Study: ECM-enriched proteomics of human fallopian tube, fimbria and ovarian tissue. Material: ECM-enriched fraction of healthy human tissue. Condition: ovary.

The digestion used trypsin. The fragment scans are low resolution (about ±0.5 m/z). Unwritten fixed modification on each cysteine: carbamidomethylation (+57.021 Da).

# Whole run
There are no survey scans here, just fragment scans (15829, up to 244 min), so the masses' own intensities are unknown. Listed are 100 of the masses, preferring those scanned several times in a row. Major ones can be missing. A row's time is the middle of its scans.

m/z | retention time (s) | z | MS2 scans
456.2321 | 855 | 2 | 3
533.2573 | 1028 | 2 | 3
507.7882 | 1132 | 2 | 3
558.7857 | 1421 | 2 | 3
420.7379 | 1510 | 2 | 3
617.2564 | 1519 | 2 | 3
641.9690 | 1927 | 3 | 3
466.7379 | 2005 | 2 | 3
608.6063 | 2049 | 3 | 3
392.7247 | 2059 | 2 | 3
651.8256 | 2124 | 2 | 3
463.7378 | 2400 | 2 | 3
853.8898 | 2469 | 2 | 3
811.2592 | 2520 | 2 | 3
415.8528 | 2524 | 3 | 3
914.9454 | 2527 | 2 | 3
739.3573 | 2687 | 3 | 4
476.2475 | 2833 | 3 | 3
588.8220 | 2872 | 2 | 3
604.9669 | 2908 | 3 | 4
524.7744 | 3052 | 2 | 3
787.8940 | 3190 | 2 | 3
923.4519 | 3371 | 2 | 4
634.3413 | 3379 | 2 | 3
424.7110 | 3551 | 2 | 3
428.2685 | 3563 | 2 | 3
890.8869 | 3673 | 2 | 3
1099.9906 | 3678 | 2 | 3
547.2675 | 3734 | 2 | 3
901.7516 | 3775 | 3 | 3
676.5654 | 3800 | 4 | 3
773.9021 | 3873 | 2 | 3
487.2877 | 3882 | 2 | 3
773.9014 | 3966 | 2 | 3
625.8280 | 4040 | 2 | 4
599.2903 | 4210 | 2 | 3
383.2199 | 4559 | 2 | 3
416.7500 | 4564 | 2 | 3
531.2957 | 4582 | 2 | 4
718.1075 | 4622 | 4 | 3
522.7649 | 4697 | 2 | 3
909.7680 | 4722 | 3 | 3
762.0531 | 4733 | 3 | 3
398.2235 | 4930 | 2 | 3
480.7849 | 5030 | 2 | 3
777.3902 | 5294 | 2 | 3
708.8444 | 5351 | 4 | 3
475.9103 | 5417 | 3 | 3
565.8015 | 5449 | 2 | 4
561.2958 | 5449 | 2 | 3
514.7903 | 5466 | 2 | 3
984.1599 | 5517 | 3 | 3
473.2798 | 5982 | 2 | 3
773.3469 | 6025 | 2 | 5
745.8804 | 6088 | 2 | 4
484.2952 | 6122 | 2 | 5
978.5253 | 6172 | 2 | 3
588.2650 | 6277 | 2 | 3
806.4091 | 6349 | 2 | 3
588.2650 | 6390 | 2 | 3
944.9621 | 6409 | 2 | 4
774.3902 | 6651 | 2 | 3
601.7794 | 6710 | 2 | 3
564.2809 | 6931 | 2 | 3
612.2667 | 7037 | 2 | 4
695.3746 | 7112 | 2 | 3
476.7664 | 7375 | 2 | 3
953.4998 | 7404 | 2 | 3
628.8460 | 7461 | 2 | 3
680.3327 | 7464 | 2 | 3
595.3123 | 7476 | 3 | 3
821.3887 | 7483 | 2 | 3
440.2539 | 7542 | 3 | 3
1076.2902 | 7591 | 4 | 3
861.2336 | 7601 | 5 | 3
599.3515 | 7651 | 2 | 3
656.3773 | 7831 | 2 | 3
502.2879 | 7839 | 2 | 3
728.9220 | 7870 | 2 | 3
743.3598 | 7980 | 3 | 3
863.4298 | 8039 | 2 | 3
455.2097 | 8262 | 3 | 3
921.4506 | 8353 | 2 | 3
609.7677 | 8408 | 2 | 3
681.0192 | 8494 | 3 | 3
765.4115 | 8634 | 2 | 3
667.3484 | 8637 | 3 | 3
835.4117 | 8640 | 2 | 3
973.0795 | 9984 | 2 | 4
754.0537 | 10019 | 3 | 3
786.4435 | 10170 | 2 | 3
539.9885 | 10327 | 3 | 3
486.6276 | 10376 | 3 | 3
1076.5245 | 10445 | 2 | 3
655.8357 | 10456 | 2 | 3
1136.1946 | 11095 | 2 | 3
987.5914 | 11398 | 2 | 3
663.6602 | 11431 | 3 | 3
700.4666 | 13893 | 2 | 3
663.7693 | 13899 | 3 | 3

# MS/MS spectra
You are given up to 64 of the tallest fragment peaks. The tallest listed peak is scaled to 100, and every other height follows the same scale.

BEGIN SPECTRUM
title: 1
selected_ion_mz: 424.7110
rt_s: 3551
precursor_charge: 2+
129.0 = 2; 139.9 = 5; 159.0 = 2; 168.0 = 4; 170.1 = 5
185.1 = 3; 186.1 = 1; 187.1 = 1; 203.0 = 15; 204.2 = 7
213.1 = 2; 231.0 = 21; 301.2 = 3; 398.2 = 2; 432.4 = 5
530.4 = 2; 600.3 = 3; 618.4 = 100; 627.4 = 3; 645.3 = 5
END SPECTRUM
Assignments: [(204.2, "y2"), (432.4, "y4"), (618.4, "y5"), (231.0, "b2"), (530.4, "b4"), (645.3, "b5"), (301.2, "y3-H2O"), (600.3, "y5-H2O"), (213.1, "b2-H2O"), (627.4, "b5-H2O"), (203.0, "a2")]
Peptide call: TEWLDGK
How sure: 0.98

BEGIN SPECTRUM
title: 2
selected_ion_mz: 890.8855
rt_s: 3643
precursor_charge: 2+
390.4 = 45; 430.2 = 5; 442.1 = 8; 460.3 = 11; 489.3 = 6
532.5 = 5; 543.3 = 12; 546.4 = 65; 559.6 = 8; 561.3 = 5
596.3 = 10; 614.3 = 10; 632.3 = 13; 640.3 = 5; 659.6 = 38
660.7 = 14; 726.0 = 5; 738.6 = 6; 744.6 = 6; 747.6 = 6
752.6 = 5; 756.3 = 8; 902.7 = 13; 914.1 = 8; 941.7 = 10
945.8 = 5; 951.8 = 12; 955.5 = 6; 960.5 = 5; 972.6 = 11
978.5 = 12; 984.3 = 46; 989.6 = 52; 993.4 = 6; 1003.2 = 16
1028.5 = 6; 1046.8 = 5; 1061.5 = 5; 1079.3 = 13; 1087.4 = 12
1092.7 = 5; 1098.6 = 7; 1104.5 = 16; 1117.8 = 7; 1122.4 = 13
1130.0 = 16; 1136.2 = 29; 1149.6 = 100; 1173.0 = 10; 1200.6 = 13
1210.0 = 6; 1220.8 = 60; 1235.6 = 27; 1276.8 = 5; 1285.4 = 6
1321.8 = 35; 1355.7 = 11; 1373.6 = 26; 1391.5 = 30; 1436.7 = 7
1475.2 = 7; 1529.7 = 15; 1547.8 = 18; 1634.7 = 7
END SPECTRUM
Assignments: [(390.4, "y4"), (489.3, "y5"), (546.4, "y6"), (659.6, "y7"), (902.7, "y9"), (989.6, "y10"), (1149.6, "y11"), (1220.8, "y12"), (1321.8, "y13"), (1436.7, "y14"), (747.6, "y15^2"), (460.3, "b5"), (561.3, "b6"), (632.3, "b7"), (993.4, "b10"), (1122.4, "b11"), (1235.6, "b12"), (1391.5, "b14"), (1547.8, "b16"), (1634.7, "b17"), (972.6, "y10-NH3"), (738.6, "y15-H2O^2"), (442.1, "b5-H2O"), (543.3, "b6-H2O"), (614.3, "b7-H2O"), (1104.5, "b11-H2O"), (1373.6, "b14-H2O"), (1529.7, "b16-H2O"), (660.7, "y7 M+1")]
Peptide call: GDN[Deamidated]GDTACSNEIGVGVSK
How sure: 0.90

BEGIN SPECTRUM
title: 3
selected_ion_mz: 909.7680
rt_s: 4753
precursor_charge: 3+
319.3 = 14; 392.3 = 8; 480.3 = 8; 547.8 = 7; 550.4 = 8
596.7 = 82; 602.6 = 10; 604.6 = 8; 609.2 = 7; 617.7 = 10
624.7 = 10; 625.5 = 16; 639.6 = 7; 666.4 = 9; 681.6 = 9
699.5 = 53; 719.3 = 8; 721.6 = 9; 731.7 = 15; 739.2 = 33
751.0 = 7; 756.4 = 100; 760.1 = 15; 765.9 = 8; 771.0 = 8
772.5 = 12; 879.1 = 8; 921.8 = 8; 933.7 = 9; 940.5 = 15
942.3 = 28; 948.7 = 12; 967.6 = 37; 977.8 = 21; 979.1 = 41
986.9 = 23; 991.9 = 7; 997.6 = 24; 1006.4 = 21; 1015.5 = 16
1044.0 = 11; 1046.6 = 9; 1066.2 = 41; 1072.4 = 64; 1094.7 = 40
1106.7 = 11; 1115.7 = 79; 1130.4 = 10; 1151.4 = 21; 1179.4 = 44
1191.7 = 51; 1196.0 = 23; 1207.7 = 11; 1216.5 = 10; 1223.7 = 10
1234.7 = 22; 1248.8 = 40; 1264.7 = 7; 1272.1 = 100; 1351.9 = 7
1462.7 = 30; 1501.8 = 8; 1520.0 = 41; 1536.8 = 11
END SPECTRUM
Assignments: [(319.3, "y3"), (602.6, "y6"), (699.5, "y7"), (756.4, "y8"), (940.5, "y10"), (997.6, "y11"), (1094.7, "y12"), (547.8, "y12^2"), (1191.7, "y13"), (596.7, "y13^2"), (1248.8, "y14"), (979.1, "y21^2"), (1072.4, "y23^2"), (1115.7, "y24^2"), (1151.4, "y25^2"), (1179.4, "y26^2"), (1272.1, "y28^2"), (1536.8, "b17"), (986.9, "b22^2"), (1015.5, "b23^2"), (1106.7, "y24-H2O^2"), (480.3, "b6-H2O"), (760.1, "b17-H2O^2"), (942.3, "b21-H2O^2"), (977.8, "b22-H2O^2"), (1207.7, "a14")]
Peptide call: QGPSGASGERGPPGPM[Oxidation]GPPGLAGPPGESGR
How sure: 0.95

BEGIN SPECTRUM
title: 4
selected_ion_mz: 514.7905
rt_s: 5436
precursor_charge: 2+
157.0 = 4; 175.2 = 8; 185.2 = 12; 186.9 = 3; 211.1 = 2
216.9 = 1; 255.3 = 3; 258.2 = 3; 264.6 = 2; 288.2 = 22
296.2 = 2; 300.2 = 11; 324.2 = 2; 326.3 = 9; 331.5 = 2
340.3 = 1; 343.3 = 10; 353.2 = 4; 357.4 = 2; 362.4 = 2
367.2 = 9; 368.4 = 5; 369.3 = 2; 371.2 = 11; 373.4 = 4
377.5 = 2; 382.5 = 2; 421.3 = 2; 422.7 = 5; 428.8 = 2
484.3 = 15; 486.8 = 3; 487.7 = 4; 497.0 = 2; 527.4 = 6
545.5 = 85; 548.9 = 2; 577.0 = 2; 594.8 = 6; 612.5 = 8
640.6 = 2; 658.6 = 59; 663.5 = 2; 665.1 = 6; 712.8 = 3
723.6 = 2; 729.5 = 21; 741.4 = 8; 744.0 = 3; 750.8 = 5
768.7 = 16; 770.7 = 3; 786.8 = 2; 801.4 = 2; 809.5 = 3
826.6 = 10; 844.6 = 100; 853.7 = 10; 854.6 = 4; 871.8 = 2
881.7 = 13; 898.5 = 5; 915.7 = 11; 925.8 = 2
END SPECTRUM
Assignments: [(175.2, "y1"), (288.2, "y2"), (545.5, "y4"), (658.6, "y5"), (729.5, "y6"), (844.6, "y7"), (915.7, "y8"), (185.2, "b2"), (300.2, "b3"), (371.2, "b4"), (484.3, "b5"), (612.5, "b6"), (741.4, "b7"), (527.4, "y4-H2O"), (898.5, "y8-NH3"), (353.2, "b4-H2O"), (343.3, "a4"), (826.6, "y7-H2O or a8")]
Peptide call: LADALQELR
How sure: 0.99

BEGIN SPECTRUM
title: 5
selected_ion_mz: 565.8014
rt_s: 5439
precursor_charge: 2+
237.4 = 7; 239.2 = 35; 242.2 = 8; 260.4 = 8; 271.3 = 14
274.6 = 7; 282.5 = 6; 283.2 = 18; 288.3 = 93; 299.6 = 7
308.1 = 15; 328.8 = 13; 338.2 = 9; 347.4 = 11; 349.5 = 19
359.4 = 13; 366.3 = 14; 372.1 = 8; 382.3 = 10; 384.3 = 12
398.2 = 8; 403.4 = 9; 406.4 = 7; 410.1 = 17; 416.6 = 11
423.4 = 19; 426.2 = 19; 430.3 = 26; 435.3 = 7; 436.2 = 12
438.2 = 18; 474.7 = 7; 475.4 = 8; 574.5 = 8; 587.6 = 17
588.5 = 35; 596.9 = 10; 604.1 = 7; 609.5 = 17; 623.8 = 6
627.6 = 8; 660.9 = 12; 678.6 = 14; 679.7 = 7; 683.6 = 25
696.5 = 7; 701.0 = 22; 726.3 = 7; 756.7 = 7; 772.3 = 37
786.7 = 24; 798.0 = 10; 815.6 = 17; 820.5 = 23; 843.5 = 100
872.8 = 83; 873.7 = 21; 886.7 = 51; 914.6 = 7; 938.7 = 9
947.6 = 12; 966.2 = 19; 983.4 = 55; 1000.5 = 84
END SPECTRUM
Assignments: [(288.3, "y2"), (403.4, "y3"), (588.5, "y5"), (886.7, "y8"), (983.4, "y9"), (430.3, "b4"), (843.5, "b8"), (271.3, "y2-NH3"), (406.4, "y7-H2O^2")]
Peptide call: FPGQLNADLR
How sure: 0.99

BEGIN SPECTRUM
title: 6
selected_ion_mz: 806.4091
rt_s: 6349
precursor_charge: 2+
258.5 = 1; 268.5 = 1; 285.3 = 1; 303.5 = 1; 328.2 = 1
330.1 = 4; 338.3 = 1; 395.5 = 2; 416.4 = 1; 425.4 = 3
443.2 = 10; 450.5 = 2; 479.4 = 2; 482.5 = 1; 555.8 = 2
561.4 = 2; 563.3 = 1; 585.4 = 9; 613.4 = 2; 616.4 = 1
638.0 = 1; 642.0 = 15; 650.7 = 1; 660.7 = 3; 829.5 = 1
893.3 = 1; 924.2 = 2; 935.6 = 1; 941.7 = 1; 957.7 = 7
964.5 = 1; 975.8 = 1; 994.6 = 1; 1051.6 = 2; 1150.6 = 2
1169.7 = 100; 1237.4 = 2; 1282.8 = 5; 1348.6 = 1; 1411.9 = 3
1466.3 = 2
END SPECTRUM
Assignments: [(561.4, "y5"), (957.7, "y9"), (1169.7, "y11"), (585.4, "y11^2"), (1282.8, "y12"), (642.0, "y12^2"), (1411.9, "y13"), (330.1, "b3"), (443.2, "b4"), (425.4, "b4-H2O")]
Peptide call: TVEIPDPVEAGEEVK
How sure: 0.90

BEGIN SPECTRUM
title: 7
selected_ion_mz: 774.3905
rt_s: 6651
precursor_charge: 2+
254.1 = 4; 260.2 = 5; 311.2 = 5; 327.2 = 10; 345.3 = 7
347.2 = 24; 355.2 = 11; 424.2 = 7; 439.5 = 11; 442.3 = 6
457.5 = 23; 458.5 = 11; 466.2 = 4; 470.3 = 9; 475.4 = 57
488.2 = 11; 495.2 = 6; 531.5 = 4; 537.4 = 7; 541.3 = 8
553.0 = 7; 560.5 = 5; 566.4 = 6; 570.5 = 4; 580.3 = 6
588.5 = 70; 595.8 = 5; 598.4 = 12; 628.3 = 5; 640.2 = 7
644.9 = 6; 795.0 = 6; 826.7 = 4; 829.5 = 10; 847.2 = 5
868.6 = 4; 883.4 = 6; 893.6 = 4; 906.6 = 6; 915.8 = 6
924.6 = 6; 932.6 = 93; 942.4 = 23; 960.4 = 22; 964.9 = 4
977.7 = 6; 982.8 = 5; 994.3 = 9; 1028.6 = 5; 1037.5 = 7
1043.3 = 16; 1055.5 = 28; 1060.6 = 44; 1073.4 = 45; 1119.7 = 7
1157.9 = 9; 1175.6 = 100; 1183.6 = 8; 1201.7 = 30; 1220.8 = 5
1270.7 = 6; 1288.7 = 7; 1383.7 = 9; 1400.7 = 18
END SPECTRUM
Assignments: [(347.2, "y3"), (475.4, "y4"), (588.5, "y5"), (932.6, "y8"), (1060.6, "y9"), (1175.6, "y10"), (644.9, "y11^2"), (488.2, "b5"), (960.4, "b9"), (1073.4, "b10"), (1201.7, "b11"), (570.5, "y5-H2O"), (355.2, "b4-H2O"), (470.3, "b5-H2O"), (598.4, "b6-H2O"), (829.5, "b8-H2O"), (942.4, "b9-H2O"), (1055.5, "b10-H2O"), (1183.6, "b11-H2O"), (1383.7, "b13-H2O"), (345.3, "a4")]
Peptide call: GDSIDQCALIQSIK
How sure: 0.99

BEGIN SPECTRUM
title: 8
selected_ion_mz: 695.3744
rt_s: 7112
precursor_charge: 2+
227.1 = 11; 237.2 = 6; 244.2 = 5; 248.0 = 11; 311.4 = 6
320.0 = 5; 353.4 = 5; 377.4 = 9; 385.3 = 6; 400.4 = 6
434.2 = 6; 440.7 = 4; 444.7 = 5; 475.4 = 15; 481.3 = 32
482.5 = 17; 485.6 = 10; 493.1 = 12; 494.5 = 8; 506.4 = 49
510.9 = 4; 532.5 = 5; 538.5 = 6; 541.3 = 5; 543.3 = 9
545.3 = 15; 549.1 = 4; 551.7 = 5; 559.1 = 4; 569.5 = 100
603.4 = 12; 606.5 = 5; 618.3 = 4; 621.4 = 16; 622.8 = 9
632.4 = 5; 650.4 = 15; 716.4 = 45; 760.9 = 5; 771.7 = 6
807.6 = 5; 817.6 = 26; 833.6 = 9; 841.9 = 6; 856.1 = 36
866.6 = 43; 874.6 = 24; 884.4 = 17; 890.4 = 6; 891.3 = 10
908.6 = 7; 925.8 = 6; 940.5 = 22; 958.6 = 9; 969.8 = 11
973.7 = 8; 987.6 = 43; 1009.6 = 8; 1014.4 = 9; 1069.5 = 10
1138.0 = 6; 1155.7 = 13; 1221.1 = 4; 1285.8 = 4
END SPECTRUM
Assignments: [(506.4, "y4"), (716.4, "y6"), (817.6, "y7"), (874.6, "y8"), (987.6, "y9"), (494.5, "y9^2"), (1155.7, "y11"), (771.7, "b8"), (884.4, "b9"), (244.2, "y2-H2O"), (485.6, "y9-H2O^2"), (569.5, "y11-H2O^2"), (385.3, "b4-H2O"), (866.6, "b9-H2O"), (545.3, "a6")]
Peptide call: AYPAIGTPIPFDK
How sure: 0.99

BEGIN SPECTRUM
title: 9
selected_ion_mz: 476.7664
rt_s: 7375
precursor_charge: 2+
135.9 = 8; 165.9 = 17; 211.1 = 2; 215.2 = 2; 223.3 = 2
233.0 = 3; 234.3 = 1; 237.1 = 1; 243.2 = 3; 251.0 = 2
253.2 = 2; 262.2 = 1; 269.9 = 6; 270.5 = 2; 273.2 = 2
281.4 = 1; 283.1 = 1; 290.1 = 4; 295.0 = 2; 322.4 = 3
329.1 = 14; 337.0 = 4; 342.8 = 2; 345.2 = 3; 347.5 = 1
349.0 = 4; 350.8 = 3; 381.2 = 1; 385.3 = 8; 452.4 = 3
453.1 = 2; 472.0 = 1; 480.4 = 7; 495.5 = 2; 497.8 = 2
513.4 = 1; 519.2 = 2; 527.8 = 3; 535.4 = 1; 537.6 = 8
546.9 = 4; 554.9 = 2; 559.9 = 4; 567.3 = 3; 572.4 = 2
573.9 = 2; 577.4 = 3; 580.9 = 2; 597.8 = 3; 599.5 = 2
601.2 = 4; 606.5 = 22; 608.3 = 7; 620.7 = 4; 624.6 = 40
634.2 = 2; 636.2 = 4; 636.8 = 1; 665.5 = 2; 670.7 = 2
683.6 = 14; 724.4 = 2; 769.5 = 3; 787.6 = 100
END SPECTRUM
Assignments: [(165.9, "y1"), (329.1, "y2"), (683.6, "y6"), (480.4, "b4"), (537.6, "b5"), (624.6, "b6"), (787.6, "b7"), (665.5, "y6-H2O"), (606.5, "b6-H2O"), (769.5, "b7-H2O"), (385.3, "b7-H2O^2")]
Peptide call: RLPIGSYF
How sure: 0.95

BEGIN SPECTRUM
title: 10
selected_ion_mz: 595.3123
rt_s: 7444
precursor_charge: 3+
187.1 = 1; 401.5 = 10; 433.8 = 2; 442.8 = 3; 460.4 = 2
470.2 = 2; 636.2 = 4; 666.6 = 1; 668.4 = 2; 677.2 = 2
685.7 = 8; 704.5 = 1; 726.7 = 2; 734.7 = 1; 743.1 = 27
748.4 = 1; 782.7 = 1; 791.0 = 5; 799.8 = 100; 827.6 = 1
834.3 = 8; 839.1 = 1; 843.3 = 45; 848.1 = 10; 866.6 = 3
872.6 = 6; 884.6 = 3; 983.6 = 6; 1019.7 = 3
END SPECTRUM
Assignments: [(460.4, "y4"), (704.5, "y6"), (401.5, "y7^2"), (872.6, "y8"), (1019.7, "y9"), (636.2, "y11^2"), (685.7, "y12^2"), (743.1, "y13^2"), (799.8, "y14^2"), (843.3, "y15^2"), (983.6, "b9")]
Peptide call: VSLDVNHFAPDELTVK
How sure: 0.99

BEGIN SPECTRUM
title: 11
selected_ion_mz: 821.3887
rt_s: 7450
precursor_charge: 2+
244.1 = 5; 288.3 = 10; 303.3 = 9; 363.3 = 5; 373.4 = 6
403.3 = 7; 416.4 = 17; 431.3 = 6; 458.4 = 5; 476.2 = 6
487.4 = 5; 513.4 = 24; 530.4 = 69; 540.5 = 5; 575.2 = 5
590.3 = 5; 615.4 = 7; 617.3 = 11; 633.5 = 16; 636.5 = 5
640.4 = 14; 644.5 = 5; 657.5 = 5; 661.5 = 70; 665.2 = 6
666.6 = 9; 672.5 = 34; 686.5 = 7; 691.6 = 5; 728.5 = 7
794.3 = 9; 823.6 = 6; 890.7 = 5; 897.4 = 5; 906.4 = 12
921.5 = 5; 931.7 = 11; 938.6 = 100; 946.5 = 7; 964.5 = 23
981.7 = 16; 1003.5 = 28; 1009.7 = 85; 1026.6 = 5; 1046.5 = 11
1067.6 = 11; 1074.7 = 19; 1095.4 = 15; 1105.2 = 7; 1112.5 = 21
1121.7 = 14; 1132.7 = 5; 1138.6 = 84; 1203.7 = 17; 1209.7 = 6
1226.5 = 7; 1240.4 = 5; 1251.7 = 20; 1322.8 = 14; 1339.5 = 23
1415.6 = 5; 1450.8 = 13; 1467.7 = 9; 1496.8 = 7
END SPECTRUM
Assignments: [(303.3, "y2"), (416.4, "y3"), (530.4, "y4"), (661.5, "y5"), (938.6, "y7"), (1009.7, "y8"), (1138.6, "y9"), (1251.7, "y10"), (244.1, "b3"), (633.5, "b6"), (1112.5, "b10"), (1226.5, "b11"), (1467.7, "b13"), (513.4, "y4-NH3"), (644.5, "y5-NH3"), (921.5, "y7-NH3"), (1121.7, "y9-NH3"), (1496.8, "y12-NH3"), (373.4, "b4-H2O"), (487.4, "b5-NH3"), (615.4, "b6-H2O"), (686.5, "b7-H2O"), (964.5, "b9-NH3"), (1209.7, "b11-NH3"), (1322.8, "b12-NH3"), (1450.8, "b13-NH3"), (363.3, "a4")]
Peptide call: AGDFLEANYMNLQR
How sure: 0.99

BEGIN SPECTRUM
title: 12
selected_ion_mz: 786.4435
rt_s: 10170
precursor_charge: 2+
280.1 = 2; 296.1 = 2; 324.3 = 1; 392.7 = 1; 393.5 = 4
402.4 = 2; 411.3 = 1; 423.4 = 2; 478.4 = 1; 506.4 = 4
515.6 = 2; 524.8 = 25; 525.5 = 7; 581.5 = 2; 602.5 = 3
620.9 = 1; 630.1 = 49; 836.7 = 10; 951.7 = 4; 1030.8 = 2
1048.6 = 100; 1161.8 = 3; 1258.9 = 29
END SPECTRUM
Assignments: [(402.4, "y3"), (515.6, "y4"), (602.5, "y5"), (836.7, "y7"), (951.7, "y8"), (1048.6, "y9"), (1161.8, "y10"), (581.5, "y10^2"), (1258.9, "y11"), (630.1, "y11^2"), (296.1, "b3-H2O"), (393.5, "b4-H2O"), (506.4, "b5-H2O"), (524.8, "y9^2 or b5")]
Peptide call: ISLPLPN[Deamidated]FSSLNLR
How sure: 0.98

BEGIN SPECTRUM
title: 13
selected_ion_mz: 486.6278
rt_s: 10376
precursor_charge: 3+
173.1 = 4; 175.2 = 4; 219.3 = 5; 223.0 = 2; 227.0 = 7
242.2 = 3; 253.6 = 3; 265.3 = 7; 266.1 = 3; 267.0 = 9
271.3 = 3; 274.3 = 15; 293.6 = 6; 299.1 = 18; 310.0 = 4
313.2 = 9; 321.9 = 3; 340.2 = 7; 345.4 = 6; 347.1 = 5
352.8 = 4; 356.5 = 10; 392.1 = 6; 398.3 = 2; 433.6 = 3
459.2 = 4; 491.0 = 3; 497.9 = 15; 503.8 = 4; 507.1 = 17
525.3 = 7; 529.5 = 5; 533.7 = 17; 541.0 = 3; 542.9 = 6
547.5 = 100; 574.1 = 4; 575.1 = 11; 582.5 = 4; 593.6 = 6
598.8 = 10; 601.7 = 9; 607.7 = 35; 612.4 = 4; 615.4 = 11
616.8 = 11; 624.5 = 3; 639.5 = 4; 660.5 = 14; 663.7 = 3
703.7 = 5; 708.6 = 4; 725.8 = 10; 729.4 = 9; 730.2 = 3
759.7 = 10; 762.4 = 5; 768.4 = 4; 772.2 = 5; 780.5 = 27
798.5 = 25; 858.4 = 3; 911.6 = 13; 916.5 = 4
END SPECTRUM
Assignments: [(175.2, "y1"), (547.5, "y5"), (274.3, "y5^2"), (660.5, "y6"), (616.8, "y12^2"), (624.5, "b6"), (356.5, "b7^2"), (798.5, "b8"), (911.6, "b9"), (507.1, "b10^2"), (607.7, "y12-H2O^2"), (780.5, "b8-H2O"), (497.9, "b10-H2O^2"), (533.7, "b11-H2O^2")]
Peptide call: LIGQIVSSITASLR
How sure: 0.90

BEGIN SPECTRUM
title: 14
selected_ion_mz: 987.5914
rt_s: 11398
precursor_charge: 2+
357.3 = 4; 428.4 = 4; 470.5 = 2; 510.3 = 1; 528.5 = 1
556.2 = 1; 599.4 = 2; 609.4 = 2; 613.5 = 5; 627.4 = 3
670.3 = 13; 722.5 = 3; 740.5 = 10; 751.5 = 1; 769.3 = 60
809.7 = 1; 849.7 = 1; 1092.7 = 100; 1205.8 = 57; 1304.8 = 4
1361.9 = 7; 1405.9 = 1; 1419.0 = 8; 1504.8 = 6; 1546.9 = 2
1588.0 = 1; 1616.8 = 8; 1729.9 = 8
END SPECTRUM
Assignments: [(470.5, "y4"), (1092.7, "y10"), (1205.8, "y11"), (1304.8, "y12"), (1361.9, "y13"), (1419.0, "y14"), (1546.9, "y15"), (428.4, "b4"), (613.5, "b6"), (670.3, "b7"), (769.3, "b8"), (1405.9, "b14"), (1504.8, "b15")]
Peptide call: [Carbamyl]-VTIAQGGVLPNIQAVLLPK
How sure: 0.85

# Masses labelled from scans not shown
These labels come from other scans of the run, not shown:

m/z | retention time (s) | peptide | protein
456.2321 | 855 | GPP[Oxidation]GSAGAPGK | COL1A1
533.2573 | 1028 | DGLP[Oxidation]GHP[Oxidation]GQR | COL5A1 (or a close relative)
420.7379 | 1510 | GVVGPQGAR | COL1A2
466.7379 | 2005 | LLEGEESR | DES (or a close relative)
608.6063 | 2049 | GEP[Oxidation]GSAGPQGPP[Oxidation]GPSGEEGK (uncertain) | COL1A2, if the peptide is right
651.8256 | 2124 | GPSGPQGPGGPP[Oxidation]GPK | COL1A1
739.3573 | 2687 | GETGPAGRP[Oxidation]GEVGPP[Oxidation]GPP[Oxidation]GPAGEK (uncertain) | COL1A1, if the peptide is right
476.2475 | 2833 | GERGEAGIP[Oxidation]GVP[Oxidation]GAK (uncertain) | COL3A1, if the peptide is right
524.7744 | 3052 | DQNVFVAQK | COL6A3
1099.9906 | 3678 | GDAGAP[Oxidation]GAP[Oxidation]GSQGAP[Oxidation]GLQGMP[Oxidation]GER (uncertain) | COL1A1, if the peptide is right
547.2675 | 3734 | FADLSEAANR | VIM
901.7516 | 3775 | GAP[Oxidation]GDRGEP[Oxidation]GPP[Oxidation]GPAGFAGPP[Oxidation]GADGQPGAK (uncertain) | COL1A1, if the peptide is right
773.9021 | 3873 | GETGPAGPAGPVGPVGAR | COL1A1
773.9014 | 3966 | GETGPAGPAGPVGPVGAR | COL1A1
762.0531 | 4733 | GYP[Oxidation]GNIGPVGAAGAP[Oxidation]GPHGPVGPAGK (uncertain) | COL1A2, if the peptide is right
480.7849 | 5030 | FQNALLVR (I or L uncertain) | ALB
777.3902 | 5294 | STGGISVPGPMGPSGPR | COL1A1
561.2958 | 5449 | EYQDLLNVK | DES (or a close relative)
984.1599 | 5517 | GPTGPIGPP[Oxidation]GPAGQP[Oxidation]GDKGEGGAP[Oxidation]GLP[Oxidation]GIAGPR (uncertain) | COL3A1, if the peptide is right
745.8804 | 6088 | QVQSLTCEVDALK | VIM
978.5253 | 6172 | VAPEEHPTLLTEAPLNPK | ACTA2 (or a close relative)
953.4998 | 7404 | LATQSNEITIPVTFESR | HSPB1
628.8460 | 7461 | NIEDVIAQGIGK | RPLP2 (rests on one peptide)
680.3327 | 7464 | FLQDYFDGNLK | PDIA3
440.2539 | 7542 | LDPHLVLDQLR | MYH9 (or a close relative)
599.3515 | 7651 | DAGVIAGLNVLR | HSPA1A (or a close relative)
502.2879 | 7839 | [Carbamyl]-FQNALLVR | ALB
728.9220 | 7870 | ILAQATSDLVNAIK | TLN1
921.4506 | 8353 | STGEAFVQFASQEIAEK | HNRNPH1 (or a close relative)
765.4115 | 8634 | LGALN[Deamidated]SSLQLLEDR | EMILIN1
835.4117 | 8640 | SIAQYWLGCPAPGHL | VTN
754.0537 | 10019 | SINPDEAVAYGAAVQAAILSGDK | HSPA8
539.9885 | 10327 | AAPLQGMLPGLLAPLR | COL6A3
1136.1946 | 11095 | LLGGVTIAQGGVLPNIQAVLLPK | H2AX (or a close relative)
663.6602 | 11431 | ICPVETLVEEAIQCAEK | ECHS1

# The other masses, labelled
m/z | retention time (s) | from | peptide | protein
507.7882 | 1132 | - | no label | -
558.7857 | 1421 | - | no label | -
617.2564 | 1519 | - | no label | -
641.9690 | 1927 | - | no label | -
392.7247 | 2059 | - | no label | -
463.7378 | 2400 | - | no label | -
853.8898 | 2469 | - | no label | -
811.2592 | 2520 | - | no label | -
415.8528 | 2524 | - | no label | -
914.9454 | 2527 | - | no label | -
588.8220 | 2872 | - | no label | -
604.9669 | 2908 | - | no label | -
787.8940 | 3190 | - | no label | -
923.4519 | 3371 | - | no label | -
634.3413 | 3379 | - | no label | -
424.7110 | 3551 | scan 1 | TEWLDGK | PPIA (or a close relative)
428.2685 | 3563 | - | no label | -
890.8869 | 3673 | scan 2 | GDN[Deamidated]GDTACSNEIGVGVSK | FBN1
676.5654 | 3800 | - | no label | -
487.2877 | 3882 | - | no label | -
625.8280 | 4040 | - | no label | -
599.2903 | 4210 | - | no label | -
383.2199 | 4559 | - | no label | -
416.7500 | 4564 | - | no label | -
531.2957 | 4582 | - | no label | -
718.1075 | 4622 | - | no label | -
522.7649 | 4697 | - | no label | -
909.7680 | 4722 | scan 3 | QGPSGASGERGPPGPM[Oxidation]GPPGLAGPPGESGR | COL1A1
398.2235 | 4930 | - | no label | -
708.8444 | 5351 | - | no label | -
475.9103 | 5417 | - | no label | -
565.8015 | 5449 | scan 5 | FPGQLNADLR | TUBB (or a close relative)
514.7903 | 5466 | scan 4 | LADALQELR | LMNA
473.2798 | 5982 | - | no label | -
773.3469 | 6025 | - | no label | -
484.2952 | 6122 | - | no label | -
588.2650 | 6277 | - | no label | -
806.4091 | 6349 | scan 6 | TVEIPDPVEAGEEVK | TGM2
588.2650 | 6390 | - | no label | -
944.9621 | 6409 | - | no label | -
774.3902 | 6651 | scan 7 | GDSIDQCALIQSIK | COL6A3
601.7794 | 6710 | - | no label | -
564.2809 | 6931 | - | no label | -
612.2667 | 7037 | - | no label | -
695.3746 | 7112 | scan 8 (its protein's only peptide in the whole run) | AYPAIGTPIPFDK | COL10A1 (rests on one peptide)
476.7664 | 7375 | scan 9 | RLPIGSYF | OGN
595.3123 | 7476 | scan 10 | VSLDVNHFAPDELTVK | HSPB1
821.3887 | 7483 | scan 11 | AGDFLEANYMNLQR | C3
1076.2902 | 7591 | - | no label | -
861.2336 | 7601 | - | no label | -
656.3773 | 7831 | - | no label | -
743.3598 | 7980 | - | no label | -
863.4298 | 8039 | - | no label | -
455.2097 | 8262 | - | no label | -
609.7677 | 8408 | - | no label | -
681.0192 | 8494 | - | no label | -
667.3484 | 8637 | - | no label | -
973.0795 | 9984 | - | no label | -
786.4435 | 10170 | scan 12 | ISLPLPN[Deamidated]FSSLNLR | VIM
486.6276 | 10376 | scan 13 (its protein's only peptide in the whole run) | LIGQIVSSITASLR | TUBA1A (or a close relative) (rests on one peptide)
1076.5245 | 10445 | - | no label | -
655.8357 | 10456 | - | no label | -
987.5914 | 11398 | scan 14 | [Carbamyl]-VTIAQGGVLPNIQAVLLPK | H2AX (or a close relative)
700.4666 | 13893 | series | probably a PEG-type polymer or detergent, one of a series 44.026 Da apart in neutral mass | -
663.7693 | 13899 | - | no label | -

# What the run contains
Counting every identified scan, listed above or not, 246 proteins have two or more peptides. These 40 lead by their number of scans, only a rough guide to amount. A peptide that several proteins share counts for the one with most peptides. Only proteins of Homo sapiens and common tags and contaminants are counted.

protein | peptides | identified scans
Serine protease 1 (PRSS1, P00760, Bos taurus), a common contaminant | 14 | 343
Collagen alpha-1(I) chain (COL1A1, P02452) | 44 | 268
Collagen alpha-2(I) chain (COL1A2, P08123) | 44 | 218
Collagen alpha-1(III) chain (COL3A1, P02461) | 42 | 138
Collagen alpha-3(VI) chain (COL6A3, P12111) | 51 | 127
Vimentin (VIM, P08670) | 27 | 119
Albumin (ALB, P02768) | 30 | 86
Histone H4 (H4C1, P62805) | 5 | 77
Filamin-A (FLNA, P21333) | 45 | 75
Fibrillin-1 (FBN1, P35555) | 42 | 71
Actin, cytoplasmic 1 (ACTB, P60709) | 15 | 68
Collagen alpha-1(XIV) chain (COL14A1, Q05707) | 31 | 64
Histone H2AX (H2AX, P16104) (or a close relative) | 6 | 58
Talin-1 (TLN1, Q9Y490) | 25 | 48
Prelamin-A/C (LMNA, P02545) | 19 | 44
Collagen alpha-1(VI) chain (COL6A1, P12109) | 14 | 43
Histone H2B type 1-H (H2BC9, Q93079) (or a close relative) | 6 | 41
Myosin-9 (MYH9, P35579) | 22 | 39
Collagen alpha-2(VI) chain (COL6A2, P12110) | 14 | 38
Tubulin beta chain (TUBB, P07437) | 12 | 34
Histone H3.3 (H3-3A, P84243) | 5 | 34
EMILIN-1 (EMILIN1, Q9Y6C2) | 16 | 31
Decorin (DCN, P07585) | 9 | 31
Tubulin alpha-1B chain (TUBA1B, P68363) (or a close relative) | 11 | 30
Myosin-11 (MYH11, P35749) | 16 | 25
Peptidyl-prolyl cis-trans isomerase A (PPIA, P62937) | 8 | 25
Clusterin (CLU, P10909) | 10 | 23
Transgelin (TAGLN, Q01995) | 11 | 22
Heat shock cognate 71 kDa protein (HSPA8, P11142) | 11 | 21
Galectin-1 (LGALS1, P09382) | 7 | 21
Mimecan (OGN, P20774) | 5 | 21
Collagen alpha-1(XII) chain (COL12A1, Q99715) | 12 | 20
Spectrin alpha chain, non-erythrocytic 1 (SPTAN1, Q13813) | 15 | 19
Vitronectin (VTN, P04004) | 9 | 19
Heat shock protein beta-1 (HSPB1, P04792) | 7 | 19
Annexin A5 (ANXA5, P08758) | 10 | 18
Annexin A2 (ANXA2, P07355) | 8 | 18
Phosphoglycerate kinase 1 (PGK1, P00558) | 11 | 17
Histone H1.4 (H1-4, P10412) (or a close relative) | 4 | 17
Serum amyloid P-component (APCS, P02743) | 6 | 16